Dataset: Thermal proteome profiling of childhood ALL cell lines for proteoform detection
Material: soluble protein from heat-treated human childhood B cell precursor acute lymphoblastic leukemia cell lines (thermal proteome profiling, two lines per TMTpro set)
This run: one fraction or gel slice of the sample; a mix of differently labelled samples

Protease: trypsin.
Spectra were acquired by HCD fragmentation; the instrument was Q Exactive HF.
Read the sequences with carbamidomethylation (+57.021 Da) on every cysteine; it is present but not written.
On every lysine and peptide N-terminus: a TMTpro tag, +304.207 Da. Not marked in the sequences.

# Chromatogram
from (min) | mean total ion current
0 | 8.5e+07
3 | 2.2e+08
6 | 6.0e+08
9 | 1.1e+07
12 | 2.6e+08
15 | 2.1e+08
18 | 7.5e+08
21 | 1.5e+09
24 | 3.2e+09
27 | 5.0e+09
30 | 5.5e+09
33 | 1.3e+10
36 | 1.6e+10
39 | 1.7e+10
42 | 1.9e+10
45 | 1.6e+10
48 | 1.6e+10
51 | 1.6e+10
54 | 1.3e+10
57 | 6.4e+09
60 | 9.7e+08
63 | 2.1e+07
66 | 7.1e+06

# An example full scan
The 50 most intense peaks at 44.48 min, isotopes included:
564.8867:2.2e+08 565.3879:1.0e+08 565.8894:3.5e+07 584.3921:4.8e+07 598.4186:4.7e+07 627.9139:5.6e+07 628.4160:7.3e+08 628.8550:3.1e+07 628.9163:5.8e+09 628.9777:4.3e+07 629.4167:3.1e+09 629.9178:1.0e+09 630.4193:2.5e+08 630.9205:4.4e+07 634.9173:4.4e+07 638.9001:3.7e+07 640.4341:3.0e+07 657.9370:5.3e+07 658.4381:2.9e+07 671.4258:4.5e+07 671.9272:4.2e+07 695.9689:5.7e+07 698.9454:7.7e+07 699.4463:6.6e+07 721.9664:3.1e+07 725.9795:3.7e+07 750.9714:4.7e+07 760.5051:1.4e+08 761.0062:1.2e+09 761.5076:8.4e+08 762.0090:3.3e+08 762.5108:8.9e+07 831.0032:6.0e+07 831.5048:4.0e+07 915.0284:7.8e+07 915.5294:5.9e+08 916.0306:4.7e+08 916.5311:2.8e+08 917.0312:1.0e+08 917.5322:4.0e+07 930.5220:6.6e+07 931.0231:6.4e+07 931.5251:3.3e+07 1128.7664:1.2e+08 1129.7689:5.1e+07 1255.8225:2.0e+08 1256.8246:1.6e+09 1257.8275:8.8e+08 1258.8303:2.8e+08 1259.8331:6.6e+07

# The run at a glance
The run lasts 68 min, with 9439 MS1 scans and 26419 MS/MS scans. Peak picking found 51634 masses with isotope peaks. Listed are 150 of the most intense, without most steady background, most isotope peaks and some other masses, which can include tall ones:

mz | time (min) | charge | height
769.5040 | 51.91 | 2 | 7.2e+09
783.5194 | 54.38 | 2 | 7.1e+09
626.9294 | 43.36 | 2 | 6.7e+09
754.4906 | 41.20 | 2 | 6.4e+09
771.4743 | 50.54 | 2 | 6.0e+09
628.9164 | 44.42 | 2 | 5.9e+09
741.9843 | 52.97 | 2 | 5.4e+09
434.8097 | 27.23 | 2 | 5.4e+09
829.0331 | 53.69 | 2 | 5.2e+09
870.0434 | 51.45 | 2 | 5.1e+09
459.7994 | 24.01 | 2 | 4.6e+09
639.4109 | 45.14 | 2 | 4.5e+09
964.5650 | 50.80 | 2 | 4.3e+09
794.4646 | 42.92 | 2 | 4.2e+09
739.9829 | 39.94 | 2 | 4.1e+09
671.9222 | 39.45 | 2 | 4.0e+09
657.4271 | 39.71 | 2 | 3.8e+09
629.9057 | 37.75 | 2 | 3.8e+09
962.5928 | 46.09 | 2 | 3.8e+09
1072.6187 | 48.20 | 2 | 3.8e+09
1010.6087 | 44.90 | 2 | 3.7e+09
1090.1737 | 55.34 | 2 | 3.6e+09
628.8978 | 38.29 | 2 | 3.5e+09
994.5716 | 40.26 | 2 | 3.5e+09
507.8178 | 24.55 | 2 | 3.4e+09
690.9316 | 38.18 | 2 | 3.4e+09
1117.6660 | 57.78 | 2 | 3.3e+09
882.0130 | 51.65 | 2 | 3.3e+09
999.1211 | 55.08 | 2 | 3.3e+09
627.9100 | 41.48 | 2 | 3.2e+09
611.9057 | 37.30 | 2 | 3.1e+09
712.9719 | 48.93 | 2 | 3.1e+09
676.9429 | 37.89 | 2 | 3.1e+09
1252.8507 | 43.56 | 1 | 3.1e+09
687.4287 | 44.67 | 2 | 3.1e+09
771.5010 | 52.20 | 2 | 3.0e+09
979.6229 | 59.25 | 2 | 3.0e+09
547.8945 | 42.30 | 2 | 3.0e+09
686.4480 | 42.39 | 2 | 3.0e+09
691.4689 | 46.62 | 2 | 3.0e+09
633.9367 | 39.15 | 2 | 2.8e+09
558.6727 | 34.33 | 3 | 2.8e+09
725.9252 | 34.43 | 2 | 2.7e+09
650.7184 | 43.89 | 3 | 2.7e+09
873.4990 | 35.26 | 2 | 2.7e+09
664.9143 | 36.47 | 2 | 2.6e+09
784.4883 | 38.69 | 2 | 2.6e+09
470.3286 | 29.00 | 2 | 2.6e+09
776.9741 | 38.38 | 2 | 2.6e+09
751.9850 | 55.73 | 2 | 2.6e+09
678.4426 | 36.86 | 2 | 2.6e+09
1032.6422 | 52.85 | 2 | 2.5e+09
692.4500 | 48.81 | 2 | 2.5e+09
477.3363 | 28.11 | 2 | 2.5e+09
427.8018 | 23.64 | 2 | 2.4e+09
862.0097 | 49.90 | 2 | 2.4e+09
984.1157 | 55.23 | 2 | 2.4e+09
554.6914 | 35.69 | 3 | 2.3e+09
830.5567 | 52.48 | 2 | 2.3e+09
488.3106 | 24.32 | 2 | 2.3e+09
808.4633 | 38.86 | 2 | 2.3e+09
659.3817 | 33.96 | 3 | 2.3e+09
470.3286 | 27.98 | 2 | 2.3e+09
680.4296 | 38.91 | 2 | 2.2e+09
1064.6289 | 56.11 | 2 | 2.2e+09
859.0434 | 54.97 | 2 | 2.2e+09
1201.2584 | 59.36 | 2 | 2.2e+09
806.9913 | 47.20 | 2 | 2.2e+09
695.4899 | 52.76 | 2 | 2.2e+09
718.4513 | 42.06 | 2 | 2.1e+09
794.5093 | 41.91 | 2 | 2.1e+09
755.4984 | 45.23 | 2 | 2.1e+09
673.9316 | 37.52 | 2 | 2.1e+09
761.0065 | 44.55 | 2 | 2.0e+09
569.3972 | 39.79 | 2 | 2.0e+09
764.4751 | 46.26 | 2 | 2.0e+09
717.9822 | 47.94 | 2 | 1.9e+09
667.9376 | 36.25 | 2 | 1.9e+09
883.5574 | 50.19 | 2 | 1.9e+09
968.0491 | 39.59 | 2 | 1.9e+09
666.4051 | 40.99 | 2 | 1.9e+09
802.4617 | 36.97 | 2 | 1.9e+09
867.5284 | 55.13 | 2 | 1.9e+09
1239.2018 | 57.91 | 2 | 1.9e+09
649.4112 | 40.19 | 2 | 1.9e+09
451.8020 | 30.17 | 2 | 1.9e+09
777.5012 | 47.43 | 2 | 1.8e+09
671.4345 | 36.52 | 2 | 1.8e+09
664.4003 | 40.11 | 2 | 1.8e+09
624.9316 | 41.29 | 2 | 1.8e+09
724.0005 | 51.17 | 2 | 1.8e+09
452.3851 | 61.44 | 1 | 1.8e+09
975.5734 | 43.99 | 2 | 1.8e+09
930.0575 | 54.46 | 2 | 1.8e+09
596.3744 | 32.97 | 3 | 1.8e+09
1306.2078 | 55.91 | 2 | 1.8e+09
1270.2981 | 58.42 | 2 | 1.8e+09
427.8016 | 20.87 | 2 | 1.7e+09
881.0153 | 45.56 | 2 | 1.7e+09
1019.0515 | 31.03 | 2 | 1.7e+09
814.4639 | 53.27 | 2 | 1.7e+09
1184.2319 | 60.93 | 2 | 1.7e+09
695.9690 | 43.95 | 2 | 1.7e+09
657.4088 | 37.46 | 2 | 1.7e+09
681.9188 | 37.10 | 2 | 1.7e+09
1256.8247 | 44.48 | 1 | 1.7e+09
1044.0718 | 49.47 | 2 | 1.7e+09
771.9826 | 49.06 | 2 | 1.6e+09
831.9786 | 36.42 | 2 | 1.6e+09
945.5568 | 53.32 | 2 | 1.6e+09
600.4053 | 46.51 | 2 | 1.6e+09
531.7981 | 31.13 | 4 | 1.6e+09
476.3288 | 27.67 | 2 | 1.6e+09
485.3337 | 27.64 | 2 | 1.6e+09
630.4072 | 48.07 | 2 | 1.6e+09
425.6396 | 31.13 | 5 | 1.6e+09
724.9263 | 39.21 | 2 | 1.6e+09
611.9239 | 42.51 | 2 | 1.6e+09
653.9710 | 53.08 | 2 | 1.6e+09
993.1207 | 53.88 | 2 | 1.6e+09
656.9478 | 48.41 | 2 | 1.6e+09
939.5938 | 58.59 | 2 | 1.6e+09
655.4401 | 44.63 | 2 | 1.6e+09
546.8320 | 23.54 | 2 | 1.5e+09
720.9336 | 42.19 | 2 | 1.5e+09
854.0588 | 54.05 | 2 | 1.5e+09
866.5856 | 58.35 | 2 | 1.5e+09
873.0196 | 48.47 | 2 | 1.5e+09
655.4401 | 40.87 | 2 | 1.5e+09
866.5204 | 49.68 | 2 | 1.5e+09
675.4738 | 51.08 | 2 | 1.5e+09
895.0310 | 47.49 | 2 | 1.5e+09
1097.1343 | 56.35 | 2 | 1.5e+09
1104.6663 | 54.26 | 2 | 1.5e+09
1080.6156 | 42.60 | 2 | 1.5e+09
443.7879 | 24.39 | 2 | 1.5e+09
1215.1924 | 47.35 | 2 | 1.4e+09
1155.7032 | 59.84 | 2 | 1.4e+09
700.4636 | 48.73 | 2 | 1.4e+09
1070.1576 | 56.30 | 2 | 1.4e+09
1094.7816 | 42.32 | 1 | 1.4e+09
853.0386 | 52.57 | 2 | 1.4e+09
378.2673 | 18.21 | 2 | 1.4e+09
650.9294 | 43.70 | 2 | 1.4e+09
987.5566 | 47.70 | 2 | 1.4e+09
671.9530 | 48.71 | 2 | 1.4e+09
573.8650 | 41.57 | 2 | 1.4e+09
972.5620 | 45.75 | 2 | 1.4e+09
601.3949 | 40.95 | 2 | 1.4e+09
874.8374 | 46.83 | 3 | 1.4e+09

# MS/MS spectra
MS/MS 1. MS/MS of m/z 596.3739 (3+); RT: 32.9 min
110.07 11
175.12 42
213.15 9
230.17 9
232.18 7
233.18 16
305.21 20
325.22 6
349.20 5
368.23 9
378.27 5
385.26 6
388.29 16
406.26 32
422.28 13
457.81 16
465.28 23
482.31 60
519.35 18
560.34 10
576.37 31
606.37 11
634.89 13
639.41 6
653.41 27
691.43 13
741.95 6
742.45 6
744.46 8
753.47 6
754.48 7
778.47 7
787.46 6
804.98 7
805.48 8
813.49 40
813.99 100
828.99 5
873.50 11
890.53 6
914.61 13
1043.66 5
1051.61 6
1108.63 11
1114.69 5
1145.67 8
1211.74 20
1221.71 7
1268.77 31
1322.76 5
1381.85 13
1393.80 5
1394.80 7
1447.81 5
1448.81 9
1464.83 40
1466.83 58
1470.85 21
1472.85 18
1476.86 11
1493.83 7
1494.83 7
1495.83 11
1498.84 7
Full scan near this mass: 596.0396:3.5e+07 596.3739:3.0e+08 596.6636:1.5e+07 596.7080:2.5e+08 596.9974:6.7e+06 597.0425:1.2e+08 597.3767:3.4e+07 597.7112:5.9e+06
ID: TLGPAEKPPLR
Reliability: confident, 99%
Fragment matches: 175.12 [y1], 305.21 [whole tag], 368.23 [y3-NH3], 378.27 [a1], 385.26 [y3], 406.26 [b1], 457.81 [y5^2+], 465.28 [y4-NH3], 482.31 [y4], 519.35 [b2], 576.37 [b3], 606.37 [y8^2+], 634.89 [y9^2+], 653.41 [b7^2+], 691.43 [y10^2+], 744.46 [b5], 873.50 [b6], 914.61 [y5], 1043.66 [y6], 1114.69 [y7], 1211.74 [y8], 1268.77 [y9], 1381.85 [y10]

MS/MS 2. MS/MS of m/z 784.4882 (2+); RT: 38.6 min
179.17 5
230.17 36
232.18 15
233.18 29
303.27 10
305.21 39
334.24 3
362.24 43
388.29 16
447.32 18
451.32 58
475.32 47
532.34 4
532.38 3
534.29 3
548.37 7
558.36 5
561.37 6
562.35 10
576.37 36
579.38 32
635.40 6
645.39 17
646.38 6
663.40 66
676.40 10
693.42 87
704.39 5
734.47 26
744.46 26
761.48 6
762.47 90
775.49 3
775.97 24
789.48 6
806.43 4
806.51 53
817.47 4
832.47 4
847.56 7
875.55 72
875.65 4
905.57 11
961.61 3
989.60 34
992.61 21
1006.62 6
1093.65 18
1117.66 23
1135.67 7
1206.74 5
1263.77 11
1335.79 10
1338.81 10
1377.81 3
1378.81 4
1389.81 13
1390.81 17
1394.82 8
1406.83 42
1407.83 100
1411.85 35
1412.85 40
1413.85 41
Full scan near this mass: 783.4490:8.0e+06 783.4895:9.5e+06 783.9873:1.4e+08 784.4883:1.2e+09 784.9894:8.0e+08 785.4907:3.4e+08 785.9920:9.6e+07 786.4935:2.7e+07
ID: GLTSVINQK
Reliability: confident, 99%
Fragment matches: 305.21 [whole tag], 334.24 [a1], 362.24 [b1], 447.32 [a2], 451.32 [y1], 475.32 [b2], 548.37 [a3], 558.36 [b3-H2O], 561.37 [y2-H2O], 562.35 [y2-NH3], 576.37 [b3], 579.38 [y2], 635.40 [a4], 645.39 [b4-H2O], 663.40 [b4], 676.40 [y3-NH3], 693.42 [y3], 734.47 [a5], 744.46 [b5-H2O], 762.47 [b5], 775.49 [precursor-H2O^2+], 775.97 [precursor-NH3^2+], 789.48 [y4-NH3], 806.51 [y4], 847.56 [a6], 875.55 [b6], 905.57 [y5], 961.61 [a7], 989.60 [b7], 992.61 [y6], 1093.65 [y7], 1117.66 [b8], 1206.74 [y8]

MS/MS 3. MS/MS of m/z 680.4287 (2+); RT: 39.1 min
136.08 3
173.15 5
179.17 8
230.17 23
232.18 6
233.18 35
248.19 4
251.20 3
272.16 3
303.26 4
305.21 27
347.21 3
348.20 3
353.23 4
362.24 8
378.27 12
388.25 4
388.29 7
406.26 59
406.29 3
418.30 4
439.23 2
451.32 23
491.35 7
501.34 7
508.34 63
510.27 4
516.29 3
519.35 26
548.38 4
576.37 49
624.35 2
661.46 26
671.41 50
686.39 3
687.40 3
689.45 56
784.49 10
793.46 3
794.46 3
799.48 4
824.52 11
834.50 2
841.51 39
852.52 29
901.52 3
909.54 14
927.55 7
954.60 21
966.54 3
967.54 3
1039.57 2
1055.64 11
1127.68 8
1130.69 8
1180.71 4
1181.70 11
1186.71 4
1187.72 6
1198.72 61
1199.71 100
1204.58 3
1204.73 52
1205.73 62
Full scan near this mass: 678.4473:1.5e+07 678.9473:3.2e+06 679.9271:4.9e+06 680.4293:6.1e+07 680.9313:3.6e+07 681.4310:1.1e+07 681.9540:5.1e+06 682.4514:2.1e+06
ID: TLGLYGK
Reliability: probable, 90%
Lower-ranked matches: TLGIYGK (unlikely, 5%)
Leucine and isoleucine cannot be told apart here.
Fragment matches for the first candidate: 136.08 [immonium Y], 305.21 [whole tag], 378.27 [a1], 406.26 [b1], 451.32 [y1], 491.35 [a2], 501.34 [b2-H2O], 508.34 [y2], 519.35 [b2], 548.38 [a3], 576.37 [b3], 661.46 [a4], 671.41 [y3], 689.45 [b4], 784.49 [y4], 824.52 [a5], 834.50 [b5-H2O], 841.51 [y5], 852.52 [b5], 909.54 [b6], 954.60 [y6]

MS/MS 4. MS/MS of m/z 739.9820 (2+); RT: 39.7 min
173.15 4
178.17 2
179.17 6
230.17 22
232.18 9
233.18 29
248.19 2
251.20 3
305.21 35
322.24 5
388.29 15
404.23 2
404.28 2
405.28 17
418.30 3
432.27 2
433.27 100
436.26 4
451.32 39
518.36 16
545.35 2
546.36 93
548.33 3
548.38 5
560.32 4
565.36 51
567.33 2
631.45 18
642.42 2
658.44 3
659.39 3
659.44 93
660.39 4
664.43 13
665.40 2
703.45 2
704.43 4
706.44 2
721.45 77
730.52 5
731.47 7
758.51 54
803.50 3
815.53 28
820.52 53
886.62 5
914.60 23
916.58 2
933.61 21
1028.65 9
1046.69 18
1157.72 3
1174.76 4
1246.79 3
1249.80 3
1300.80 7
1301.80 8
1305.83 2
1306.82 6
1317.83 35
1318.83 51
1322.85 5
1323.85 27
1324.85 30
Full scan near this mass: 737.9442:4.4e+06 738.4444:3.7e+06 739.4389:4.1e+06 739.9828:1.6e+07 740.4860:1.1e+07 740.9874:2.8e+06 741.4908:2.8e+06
ID: QLIVGVNK
Reliability: probable, 95%
Fragment matches: 305.21 [whole tag], 405.28 [a1], 433.27 [b1], 451.32 [y1], 518.36 [a2], 546.36 [b2], 565.36 [y2], 631.45 [a3], 642.42 [b3-NH3], 659.44 [b3], 664.43 [y3], 703.45 [y4-H2O], 704.43 [y4-NH3], 721.45 [y4], 730.52 [a4], 731.47 [precursor-NH3^2+], 758.51 [b4], 803.50 [y5-NH3], 815.53 [b5], 820.52 [y5], 914.60 [b6], 916.58 [y6-NH3], 933.61 [y6], 1028.65 [b7], 1046.69 [y7]

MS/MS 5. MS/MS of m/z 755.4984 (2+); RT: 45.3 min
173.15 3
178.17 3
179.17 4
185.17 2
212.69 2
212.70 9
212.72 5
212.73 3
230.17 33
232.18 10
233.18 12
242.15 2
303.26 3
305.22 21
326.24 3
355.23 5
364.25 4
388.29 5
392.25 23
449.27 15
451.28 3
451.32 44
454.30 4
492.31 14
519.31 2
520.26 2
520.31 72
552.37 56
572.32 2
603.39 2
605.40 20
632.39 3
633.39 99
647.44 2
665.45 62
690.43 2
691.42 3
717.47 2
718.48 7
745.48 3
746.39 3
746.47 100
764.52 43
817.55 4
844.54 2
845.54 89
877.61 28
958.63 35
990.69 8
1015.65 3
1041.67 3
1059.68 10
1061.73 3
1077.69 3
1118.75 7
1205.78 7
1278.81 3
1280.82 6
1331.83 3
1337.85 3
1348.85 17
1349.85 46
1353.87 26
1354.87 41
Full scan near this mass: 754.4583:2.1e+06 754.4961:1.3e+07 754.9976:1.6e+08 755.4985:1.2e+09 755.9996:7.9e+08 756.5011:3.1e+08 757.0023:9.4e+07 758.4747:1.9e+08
ID: SGAIIVLTK
Reliability: confident, 99%
Fragment matches: 242.15 [int(GAI)], 305.22 [whole tag], 326.24 [int(IIV)], 355.23 [int(GAII)], 364.25 [a1], 392.25 [b1], 449.27 [b2], 451.32 [y1], 492.31 [a3], 520.31 [b3], 552.37 [y2], 605.40 [a4], 633.39 [b4], 647.44 [y3-H2O], 665.45 [y3], 718.48 [a5], 746.47 [b5], 764.52 [y4], 817.55 [a6], 845.54 [b6], 877.61 [y5], 958.63 [b7], 990.69 [y6], 1041.67 [b8-H2O], 1059.68 [b8], 1061.73 [y7], 1118.75 [y8]

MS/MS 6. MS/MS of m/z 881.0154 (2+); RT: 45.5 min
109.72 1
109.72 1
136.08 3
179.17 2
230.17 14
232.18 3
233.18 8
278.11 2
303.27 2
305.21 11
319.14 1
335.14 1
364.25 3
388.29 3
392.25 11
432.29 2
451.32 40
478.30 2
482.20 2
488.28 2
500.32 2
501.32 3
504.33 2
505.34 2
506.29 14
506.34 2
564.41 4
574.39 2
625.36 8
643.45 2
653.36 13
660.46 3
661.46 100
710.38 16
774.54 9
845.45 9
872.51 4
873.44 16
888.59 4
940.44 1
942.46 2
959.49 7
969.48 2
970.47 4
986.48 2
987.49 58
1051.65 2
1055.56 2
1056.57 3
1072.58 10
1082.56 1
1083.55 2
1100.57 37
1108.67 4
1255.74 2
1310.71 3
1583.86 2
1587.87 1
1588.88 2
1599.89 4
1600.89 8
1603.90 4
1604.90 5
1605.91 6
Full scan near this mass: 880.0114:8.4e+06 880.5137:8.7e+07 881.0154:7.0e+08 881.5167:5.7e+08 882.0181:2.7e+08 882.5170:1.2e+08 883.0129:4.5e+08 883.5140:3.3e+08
ID: SNFGYNIPLK
Reliability: confident, 99%
Fragment matches: 136.08 [immonium Y], 278.11 [int(YN)], 305.21 [whole tag], 319.14 [int(NFG)], 335.14 [int(GYN)], 364.25 [a1], 392.25 [b1], 451.32 [y1], 478.30 [a2], 482.20 [int(NFGY)], 488.28 [b2-H2O], 506.29 [b2], 564.41 [y2], 625.36 [a3], 643.45 [y3-H2O], 653.36 [b3], 661.46 [y3], 710.38 [b4], 774.54 [y4], 845.45 [a5], 872.51 [precursor-NH3^2+], 873.44 [b5], 888.59 [y5], 959.49 [a6], 969.48 [b6-H2O], 970.47 [b6-NH3], 987.49 [b6], 1051.65 [y6], 1072.58 [a7], 1082.56 [b7-H2O], 1083.55 [b7-NH3], 1100.57 [b7], 1108.67 [y7], 1255.74 [y8], 1310.71 [b9]

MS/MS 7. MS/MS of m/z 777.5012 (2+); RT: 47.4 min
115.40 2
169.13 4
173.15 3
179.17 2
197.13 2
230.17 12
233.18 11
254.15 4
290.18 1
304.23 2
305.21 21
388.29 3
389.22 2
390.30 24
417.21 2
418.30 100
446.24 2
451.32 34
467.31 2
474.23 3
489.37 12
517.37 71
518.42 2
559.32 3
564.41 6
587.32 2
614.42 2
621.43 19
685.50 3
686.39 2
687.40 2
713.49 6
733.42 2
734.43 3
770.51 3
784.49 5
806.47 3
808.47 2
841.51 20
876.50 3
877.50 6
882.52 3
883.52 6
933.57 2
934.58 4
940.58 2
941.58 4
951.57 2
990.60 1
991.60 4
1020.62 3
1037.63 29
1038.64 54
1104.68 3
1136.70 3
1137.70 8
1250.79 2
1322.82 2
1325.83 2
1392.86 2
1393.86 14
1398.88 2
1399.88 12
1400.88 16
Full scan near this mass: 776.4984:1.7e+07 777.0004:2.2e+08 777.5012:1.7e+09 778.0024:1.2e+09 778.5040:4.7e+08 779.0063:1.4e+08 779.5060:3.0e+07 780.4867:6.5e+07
ID: LVPVGYGIK
Reliability: confident, 99%
Fragment matches: 169.13 [int(VP-CO)], 197.13 [int(VP)], 254.15 [int(PVG)], 305.21 [whole tag], 390.30 [a1], 417.21 [int(PVGY)], 418.30 [b1], 451.32 [y1], 474.23 [int(PVGYG)], 489.37 [a2], 517.37 [b2], 564.41 [y2], 587.32 [int(PVGYGI)], 614.42 [b3], 621.43 [y3], 685.50 [a4], 713.49 [b4], 770.51 [b5], 784.49 [y4], 841.51 [y5], 933.57 [b6], 940.58 [y6], 990.60 [b7], 1037.63 [y7], 1136.70 [y8]

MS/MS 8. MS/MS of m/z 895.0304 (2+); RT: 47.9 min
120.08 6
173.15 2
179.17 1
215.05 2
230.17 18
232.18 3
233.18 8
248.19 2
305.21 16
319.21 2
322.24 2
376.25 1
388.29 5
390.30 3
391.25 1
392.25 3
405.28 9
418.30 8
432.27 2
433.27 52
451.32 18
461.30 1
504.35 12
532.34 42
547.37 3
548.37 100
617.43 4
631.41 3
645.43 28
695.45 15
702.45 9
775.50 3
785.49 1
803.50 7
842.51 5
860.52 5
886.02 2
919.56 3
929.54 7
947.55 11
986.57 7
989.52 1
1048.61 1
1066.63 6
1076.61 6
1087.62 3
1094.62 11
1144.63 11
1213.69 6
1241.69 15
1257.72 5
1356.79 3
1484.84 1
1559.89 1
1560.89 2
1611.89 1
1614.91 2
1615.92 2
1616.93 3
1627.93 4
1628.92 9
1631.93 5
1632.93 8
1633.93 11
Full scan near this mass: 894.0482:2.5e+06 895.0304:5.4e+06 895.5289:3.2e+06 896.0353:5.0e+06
ID: QVIGTGSFFPK
Reliability: confident, 99%
Fragment matches: 120.08 [immonium F], 305.21 [whole tag], 405.28 [a1], 433.27 [b1], 451.32 [y1], 504.35 [a2], 532.34 [b2], 548.37 [y2], 617.43 [a3], 645.43 [b3], 695.45 [y3], 702.45 [b4], 775.50 [a5], 785.49 [b5-H2O], 803.50 [b5], 842.51 [y4], 860.52 [b6], 886.02 [precursor-H2O^2+], 919.56 [a7], 929.54 [y5], 947.55 [b7], 986.57 [y6], 1066.63 [a8], 1076.61 [b8-H2O], 1087.62 [y7], 1094.62 [b8], 1144.63 [y8], 1213.69 [a9], 1241.69 [b9], 1257.72 [y9], 1356.79 [y10]

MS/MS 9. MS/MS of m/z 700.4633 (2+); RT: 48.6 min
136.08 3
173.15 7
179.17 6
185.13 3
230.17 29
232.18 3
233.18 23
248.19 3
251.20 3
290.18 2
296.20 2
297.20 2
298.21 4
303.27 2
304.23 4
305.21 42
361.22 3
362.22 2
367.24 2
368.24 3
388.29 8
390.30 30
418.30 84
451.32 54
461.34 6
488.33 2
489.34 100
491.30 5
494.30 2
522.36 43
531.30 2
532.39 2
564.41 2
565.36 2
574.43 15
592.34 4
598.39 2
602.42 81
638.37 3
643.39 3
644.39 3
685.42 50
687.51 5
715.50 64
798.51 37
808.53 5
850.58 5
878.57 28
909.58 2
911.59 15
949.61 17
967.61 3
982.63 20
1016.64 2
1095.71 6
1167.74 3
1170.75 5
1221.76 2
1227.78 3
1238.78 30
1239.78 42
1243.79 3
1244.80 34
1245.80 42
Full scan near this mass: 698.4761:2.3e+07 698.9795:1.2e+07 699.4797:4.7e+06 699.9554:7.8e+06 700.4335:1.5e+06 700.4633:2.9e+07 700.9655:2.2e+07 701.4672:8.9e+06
ID: LAILYAK
Reliability: confident, 99%
Fragment matches: 136.08 [immonium Y], 185.13 [int(AI)], 298.21 [int(AIL)], 305.21 [whole tag], 390.30 [a1], 418.30 [b1], 451.32 [y1], 461.34 [a2], 489.34 [b2], 522.36 [y2], 574.43 [a3], 602.42 [b3], 685.42 [y3], 687.51 [a4], 715.50 [b4], 798.51 [y4], 850.58 [a5], 878.57 [b5], 911.59 [y5], 949.61 [b6], 982.63 [y6]

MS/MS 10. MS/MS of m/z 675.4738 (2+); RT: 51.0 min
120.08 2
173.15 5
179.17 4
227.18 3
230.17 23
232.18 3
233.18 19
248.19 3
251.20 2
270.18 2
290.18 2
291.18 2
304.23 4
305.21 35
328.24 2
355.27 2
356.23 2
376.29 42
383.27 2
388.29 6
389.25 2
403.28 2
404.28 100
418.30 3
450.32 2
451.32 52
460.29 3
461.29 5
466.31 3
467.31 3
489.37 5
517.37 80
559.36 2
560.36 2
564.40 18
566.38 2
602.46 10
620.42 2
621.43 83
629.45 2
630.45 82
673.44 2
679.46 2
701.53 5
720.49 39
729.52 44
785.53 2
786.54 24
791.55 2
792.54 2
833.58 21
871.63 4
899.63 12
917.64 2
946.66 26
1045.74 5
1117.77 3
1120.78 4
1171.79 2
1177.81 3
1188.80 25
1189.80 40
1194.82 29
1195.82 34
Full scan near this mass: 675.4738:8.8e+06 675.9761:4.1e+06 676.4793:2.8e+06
ID: VLLVGLK
Reliability: confident, 99%
Fragment matches: 227.18 [int(LL)], 270.18 [int(LVG)], 305.21 [whole tag], 376.29 [a1], 383.27 [int(LLVG)], 404.28 [b1], 451.32 [y1], 489.37 [a2], 517.37 [b2], 564.40 [y2], 602.46 [a3], 621.43 [y3], 630.45 [b3], 701.53 [a4], 720.49 [y4], 729.52 [b4], 786.54 [b5], 833.58 [y5], 871.63 [a6], 899.63 [b6], 946.66 [y6]

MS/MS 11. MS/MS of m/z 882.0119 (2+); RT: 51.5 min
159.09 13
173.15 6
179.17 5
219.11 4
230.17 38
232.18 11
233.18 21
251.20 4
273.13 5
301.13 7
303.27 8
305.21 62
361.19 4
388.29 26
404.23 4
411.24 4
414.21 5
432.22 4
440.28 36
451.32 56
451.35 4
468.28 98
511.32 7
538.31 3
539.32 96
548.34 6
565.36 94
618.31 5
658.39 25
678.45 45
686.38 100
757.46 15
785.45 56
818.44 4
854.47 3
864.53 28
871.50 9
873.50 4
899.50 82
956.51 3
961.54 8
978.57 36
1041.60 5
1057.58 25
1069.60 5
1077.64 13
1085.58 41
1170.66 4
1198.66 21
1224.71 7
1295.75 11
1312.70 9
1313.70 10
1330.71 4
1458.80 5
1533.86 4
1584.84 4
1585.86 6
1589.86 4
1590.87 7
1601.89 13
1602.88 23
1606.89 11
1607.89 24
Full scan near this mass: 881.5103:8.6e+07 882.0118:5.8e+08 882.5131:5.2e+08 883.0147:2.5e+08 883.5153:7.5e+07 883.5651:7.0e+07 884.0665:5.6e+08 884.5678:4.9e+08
ID: YAFVNWINK
Reliability: confident, 99%
Fragment matches: 159.09 [immonium W], 219.11 [int(AF)], 273.13 [int(NW-CO)], 301.13 [int(NW)], 305.21 [whole tag], 361.19 [int(FVN)], 414.21 [int(NWI)], 432.22 [int(AFVN)], 440.28 [a1], 451.32 [y1], 468.28 [b1], 511.32 [a2], 539.32 [b2], 548.34 [y2-NH3], 565.36 [y2], 658.39 [a3], 678.45 [y3], 686.38 [b3], 757.46 [a4], 785.45 [b4], 864.53 [y4], 871.50 [a5], 873.50 [precursor-NH3^2+], 899.50 [b5], 961.54 [y5-NH3], 978.57 [y5], 1057.58 [a6], 1077.64 [y6], 1085.58 [b6], 1170.66 [a7], 1198.66 [b7], 1224.71 [y7], 1295.75 [y8], 1312.70 [b8], 1313.70 [b8 isotope]

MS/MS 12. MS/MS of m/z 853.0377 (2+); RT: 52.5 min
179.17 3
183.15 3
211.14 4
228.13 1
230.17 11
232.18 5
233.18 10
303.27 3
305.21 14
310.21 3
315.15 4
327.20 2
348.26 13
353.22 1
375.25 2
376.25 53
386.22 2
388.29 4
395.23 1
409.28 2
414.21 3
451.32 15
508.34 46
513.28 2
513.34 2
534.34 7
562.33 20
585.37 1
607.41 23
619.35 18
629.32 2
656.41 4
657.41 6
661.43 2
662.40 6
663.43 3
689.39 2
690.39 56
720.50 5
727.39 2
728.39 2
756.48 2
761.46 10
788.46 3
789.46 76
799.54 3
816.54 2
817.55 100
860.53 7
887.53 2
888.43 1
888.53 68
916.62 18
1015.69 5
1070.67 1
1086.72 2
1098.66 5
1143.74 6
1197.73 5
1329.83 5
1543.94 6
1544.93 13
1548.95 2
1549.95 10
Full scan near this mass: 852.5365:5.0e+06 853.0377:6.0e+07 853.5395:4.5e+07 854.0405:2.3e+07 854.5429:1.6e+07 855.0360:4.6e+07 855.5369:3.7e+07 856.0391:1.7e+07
ID: AWGAVVPLVGK
Reliability: confident, 99%
Fragment matches: 183.15 [int(PL-CO)], 211.14 [int(PL)], 228.13 [int(GAV)], 305.21 [whole tag], 310.21 [int(VPL)], 315.15 [int(WGA)], 327.20 [int(GAVV)], 348.26 [a1], 376.25 [b1], 409.28 [y5^2+], 414.21 [int(WGAV)], 451.32 [y1], 508.34 [y2], 534.34 [a2], 562.33 [b2], 607.41 [y3], 619.35 [b3], 662.40 [a4], 690.39 [b4], 720.50 [y4], 761.46 [a5], 789.46 [b5], 817.55 [y5], 860.53 [a6], 888.53 [b6], 916.62 [y6], 1015.69 [y7], 1070.67 [a8], 1086.72 [y8], 1098.66 [b8], 1143.74 [y9], 1197.73 [b9], 1329.83 [y10]

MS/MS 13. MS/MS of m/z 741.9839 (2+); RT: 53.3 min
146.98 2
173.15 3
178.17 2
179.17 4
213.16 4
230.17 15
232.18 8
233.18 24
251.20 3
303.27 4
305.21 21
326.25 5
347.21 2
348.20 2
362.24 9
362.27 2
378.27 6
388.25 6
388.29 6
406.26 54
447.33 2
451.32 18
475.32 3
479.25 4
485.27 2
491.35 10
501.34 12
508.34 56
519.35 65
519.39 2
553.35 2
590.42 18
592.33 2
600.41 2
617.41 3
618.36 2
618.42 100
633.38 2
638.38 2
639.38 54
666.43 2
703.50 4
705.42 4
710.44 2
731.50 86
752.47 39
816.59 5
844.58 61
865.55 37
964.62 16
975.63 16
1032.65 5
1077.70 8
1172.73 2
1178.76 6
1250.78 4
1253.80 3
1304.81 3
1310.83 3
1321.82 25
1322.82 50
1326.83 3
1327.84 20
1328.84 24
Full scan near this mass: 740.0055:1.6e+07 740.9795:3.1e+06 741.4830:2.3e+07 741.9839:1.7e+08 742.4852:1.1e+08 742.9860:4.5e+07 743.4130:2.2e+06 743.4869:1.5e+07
ID: TLVLLMGK
Reliability: confident, 99%
Fragment matches: 213.16 [int(LV)], 305.21 [whole tag], 326.25 [int(LVL)], 378.27 [a1], 406.26 [b1], 451.32 [y1], 491.35 [a2], 501.34 [b2-H2O], 508.34 [y2], 519.35 [b2], 590.42 [a3], 600.41 [b3-H2O], 618.42 [b3], 639.38 [y3], 703.50 [a4], 731.50 [b4], 752.47 [y4], 816.59 [a5], 844.58 [b5], 865.55 [y5], 964.62 [y6], 975.63 [b6], 1032.65 [b7], 1077.70 [y7]

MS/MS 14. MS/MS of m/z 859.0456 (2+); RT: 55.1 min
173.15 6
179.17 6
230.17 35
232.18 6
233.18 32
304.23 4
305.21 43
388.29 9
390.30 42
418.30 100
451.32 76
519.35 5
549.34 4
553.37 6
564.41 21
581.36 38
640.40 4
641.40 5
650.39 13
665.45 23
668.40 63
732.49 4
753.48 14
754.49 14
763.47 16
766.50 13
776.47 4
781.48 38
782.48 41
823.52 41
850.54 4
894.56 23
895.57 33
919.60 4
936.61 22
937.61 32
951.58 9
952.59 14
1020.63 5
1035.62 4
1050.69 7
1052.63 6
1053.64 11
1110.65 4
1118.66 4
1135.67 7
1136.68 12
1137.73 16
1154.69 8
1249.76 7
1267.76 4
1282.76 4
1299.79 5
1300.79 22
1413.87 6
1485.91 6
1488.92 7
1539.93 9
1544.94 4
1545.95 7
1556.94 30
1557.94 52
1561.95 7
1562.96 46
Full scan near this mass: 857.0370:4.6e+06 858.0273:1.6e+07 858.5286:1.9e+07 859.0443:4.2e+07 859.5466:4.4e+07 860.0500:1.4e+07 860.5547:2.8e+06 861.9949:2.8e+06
ID: LYSILGTTLK
Reliability: confident, 99%
Fragment matches: 305.21 [whole tag], 390.30 [a1], 418.30 [b1], 451.32 [y1], 553.37 [a2], 564.41 [y2], 581.36 [b2], 640.40 [a3], 665.45 [y3], 668.40 [b3], 753.48 [a4], 763.47 [b4-H2O], 766.50 [y4], 781.48 [b4], 823.52 [y5], 850.54 [precursor-NH3^2+], 894.56 [b5], 936.61 [y6], 951.58 [b6], 1052.63 [b7], 1135.67 [b8-H2O], 1282.76 [y9-NH3], 1299.79 [y9]

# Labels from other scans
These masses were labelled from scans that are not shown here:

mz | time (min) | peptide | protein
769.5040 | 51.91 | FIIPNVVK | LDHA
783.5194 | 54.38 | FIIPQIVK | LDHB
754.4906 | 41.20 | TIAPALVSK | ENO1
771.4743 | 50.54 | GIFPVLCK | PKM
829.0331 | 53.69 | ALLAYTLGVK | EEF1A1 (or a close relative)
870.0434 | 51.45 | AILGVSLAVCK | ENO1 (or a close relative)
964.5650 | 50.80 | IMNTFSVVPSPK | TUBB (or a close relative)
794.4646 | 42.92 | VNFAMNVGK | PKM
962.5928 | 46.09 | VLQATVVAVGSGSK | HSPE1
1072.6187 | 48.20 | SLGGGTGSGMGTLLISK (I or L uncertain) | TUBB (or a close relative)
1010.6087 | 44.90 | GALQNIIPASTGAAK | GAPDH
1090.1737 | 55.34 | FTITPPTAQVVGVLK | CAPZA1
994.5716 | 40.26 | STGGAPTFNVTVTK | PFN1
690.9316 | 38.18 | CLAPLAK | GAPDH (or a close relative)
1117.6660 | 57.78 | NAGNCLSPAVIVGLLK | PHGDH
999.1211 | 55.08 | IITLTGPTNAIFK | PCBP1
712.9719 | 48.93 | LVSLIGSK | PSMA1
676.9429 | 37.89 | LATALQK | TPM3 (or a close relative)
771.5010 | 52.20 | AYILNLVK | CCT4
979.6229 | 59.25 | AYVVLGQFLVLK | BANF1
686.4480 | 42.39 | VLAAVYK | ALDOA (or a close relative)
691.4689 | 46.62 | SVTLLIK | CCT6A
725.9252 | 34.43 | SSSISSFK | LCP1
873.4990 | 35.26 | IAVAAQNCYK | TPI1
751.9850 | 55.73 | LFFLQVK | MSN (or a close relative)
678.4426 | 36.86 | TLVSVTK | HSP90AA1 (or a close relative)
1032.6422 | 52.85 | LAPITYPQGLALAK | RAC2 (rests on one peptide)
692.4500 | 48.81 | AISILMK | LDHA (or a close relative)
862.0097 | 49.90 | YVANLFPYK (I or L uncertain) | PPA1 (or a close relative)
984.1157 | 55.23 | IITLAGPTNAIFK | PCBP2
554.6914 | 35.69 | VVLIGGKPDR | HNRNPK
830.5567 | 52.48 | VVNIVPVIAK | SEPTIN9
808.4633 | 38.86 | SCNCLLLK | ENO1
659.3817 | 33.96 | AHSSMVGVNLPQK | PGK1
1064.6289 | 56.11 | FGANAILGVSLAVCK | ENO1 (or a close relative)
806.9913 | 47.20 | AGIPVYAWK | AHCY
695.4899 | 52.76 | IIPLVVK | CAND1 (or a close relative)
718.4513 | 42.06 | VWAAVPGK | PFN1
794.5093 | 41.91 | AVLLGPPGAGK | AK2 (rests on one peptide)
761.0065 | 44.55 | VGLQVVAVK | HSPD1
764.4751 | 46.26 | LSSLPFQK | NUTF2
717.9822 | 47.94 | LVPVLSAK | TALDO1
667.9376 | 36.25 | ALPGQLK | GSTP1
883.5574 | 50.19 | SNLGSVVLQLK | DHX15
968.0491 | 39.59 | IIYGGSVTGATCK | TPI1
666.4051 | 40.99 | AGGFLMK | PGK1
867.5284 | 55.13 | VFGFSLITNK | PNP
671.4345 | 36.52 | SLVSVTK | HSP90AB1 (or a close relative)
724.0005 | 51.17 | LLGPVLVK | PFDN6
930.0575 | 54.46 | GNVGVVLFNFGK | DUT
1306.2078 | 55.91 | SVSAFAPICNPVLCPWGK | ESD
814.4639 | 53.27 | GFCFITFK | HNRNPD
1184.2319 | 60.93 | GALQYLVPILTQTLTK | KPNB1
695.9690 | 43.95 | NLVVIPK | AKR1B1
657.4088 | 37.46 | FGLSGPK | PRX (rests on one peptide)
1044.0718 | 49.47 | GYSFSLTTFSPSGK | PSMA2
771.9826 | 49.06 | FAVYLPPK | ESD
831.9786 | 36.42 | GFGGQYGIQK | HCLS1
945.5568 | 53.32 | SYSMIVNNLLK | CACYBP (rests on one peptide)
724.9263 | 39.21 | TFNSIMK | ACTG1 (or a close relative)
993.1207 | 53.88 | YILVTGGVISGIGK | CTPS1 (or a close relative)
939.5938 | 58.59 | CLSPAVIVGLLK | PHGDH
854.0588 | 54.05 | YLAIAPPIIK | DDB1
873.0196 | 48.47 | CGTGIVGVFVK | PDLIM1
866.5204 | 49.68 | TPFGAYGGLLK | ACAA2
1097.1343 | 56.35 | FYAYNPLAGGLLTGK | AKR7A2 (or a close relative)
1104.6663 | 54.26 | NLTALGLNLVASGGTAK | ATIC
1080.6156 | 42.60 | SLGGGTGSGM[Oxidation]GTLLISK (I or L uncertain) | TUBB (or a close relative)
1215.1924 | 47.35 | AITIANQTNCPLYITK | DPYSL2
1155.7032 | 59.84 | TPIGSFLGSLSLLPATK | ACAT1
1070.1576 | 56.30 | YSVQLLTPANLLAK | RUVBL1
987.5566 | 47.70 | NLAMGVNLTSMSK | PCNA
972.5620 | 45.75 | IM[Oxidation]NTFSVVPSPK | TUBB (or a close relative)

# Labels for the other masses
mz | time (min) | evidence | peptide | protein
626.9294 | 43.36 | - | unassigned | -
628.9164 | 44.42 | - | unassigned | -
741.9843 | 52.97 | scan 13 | TLVLLMGK | PFN1
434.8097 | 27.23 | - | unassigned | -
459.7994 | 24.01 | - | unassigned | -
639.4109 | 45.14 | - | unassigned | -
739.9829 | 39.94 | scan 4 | QLIVGVNK | EEF1A1 (or a close relative)
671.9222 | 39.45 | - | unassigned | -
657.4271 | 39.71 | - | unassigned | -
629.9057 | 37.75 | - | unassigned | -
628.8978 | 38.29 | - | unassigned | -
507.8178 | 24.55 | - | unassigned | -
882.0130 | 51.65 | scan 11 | YAFVNWINK | LCP1 (or a close relative)
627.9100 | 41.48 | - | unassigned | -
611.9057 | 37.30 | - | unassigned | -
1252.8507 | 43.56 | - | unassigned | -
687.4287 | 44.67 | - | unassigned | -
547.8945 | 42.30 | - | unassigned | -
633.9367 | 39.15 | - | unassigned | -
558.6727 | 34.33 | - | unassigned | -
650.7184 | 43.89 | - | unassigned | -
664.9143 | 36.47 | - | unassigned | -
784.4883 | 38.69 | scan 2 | GLTSVINQK | LDHB
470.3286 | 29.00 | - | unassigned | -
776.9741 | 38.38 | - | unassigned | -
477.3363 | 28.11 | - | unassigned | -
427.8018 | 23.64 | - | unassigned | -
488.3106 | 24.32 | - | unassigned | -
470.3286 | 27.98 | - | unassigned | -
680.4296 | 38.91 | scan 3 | TLGLYGK | GSTP1 (or a close relative)
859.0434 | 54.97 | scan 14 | LYSILGTTLK | WDR1
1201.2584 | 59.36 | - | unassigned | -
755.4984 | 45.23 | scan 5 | SGAIIVLTK | PKM
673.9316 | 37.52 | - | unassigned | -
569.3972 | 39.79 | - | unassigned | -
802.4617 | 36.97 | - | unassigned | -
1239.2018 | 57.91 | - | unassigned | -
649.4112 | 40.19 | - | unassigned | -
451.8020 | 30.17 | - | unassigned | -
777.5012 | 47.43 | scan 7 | LVPVGYGIK | EEF1B2
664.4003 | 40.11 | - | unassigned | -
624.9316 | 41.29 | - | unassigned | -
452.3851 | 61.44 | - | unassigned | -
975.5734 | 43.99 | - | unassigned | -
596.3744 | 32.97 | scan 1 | TLGPAEKPPLR | RCSD1
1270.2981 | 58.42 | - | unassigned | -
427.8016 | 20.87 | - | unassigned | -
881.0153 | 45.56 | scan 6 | SNFGYNIPLK | PSMA3
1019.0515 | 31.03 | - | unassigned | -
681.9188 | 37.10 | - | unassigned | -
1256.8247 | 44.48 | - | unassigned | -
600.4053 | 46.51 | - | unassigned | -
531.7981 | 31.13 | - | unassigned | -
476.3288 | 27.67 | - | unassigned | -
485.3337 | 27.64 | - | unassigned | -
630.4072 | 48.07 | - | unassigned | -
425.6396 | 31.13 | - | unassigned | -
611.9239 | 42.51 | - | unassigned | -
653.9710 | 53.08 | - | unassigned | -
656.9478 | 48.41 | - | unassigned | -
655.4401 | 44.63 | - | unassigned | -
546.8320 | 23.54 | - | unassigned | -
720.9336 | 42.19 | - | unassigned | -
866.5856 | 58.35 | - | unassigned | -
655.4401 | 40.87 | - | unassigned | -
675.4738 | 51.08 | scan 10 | VLLVGLK | SAE1
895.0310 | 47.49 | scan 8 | QVIGTGSFFPK | FHL1 (or a close relative)
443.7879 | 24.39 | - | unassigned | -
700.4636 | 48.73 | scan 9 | LAILYAK | ST13P5 (or a close relative)
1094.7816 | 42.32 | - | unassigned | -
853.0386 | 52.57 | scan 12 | AWGAVVPLVGK | CYRIB
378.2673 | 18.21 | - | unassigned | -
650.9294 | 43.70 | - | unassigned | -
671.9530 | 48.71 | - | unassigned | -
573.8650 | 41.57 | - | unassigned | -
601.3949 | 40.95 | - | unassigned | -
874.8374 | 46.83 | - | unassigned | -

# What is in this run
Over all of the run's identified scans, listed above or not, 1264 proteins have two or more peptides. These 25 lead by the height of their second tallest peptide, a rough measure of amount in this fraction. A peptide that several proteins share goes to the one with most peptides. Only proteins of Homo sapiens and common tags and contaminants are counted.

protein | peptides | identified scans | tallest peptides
Alpha-enolase (ENO1, P06733) | 10 | 41 | 6.4e+09 5.1e+09 2.3e+09
Pyruvate kinase PKM (PKM, P14618) | 12 | 22 | 6.0e+09 4.2e+09 2.1e+09
Elongation factor 1-alpha 1 (EEF1A1, P68104) (or a close relative) | 13 | 23 | 5.2e+09 4.1e+09 3.7e+09
Tubulin beta chain (TUBB, P07437) | 30 | 66 | 4.3e+09 3.8e+09 1.4e+09
Profilin-1 (PFN1, P07737) | 10 | 21 | 5.4e+09 3.5e+09 2.1e+09
Glyceraldehyde-3-phosphate dehydrogenase (GAPDH, P04406) | 19 | 26 | 3.7e+09 3.4e+09 3.2e+08
Plastin-2 (LCP1, P13796) | 9 | 20 | 3.3e+09 2.7e+09 6.5e+07
L-lactate dehydrogenase B chain (LDHB, P07195) | 9 | 24 | 7.1e+09 2.6e+09 7.0e+08
L-lactate dehydrogenase A chain (LDHA, P00338) | 13 | 40 | 7.2e+09 2.5e+09 9.8e+08
Phosphoglycerate kinase 1 (PGK1, P00558) | 16 | 29 | 2.3e+09 1.9e+09 1.3e+09
Glutathione S-transferase P (GSTP1, P09211) | 7 | 10 | 2.2e+09 1.9e+09 9.9e+08
Triosephosphate isomerase (TPI1, P60174) | 7 | 8 | 2.7e+09 1.9e+09 5.3e+08
Elongation factor 2 (EEF2, P13639) | 18 | 30 | 5.2e+09 1.7e+09 4.9e+08
D-3-phosphoglycerate dehydrogenase (PHGDH, O43175) | 13 | 20 | 3.3e+09 1.6e+09 6.0e+08
S-formylglutathione hydrolase (ESD, P10768) | 8 | 12 | 1.8e+09 1.6e+09 5.1e+08
Proliferating cell nuclear antigen (PCNA, P12004) | 6 | 14 | 4.3e+09 1.4e+09 7.0e+08
Actin, cytoplasmic 2 (ACTG1, P63261) (or a close relative) | 18 | 48 | 1.6e+09 1.3e+09 7.2e+08
CTP synthase 1 (CTPS1, P17812) | 8 | 16 | 1.6e+09 1.3e+09 1.1e+09
T-complex protein 1 subunit delta (CCT4, P50991) | 11 | 13 | 3.0e+09 1.3e+09 8.5e+08
Septin-9 (SEPTIN9, Q9UHD8) | 8 | 10 | 2.3e+09 1.3e+09 1.3e+09
Poly(rC)-binding protein 1 (PCBP1, Q15365) | 7 | 8 | 3.3e+09 1.2e+09 8.1e+07
Parkinson disease protein 7 (PARK7, Q99497) | 2 | 6 | 2.4e+09 1.2e+09
Cullin-associated NEDD8-dissociated protein 1 (CAND1, Q86VP6) | 14 | 15 | 2.2e+09 1.1e+09 4.1e+08
Fructose-bisphosphate aldolase A (ALDOA, P04075) | 11 | 12 | 3.0e+09 1.1e+09 1.1e+09
Proteasome subunit alpha type-1 (PSMA1, P25786) | 7 | 10 | 3.1e+09 1.1e+09 1.8e+08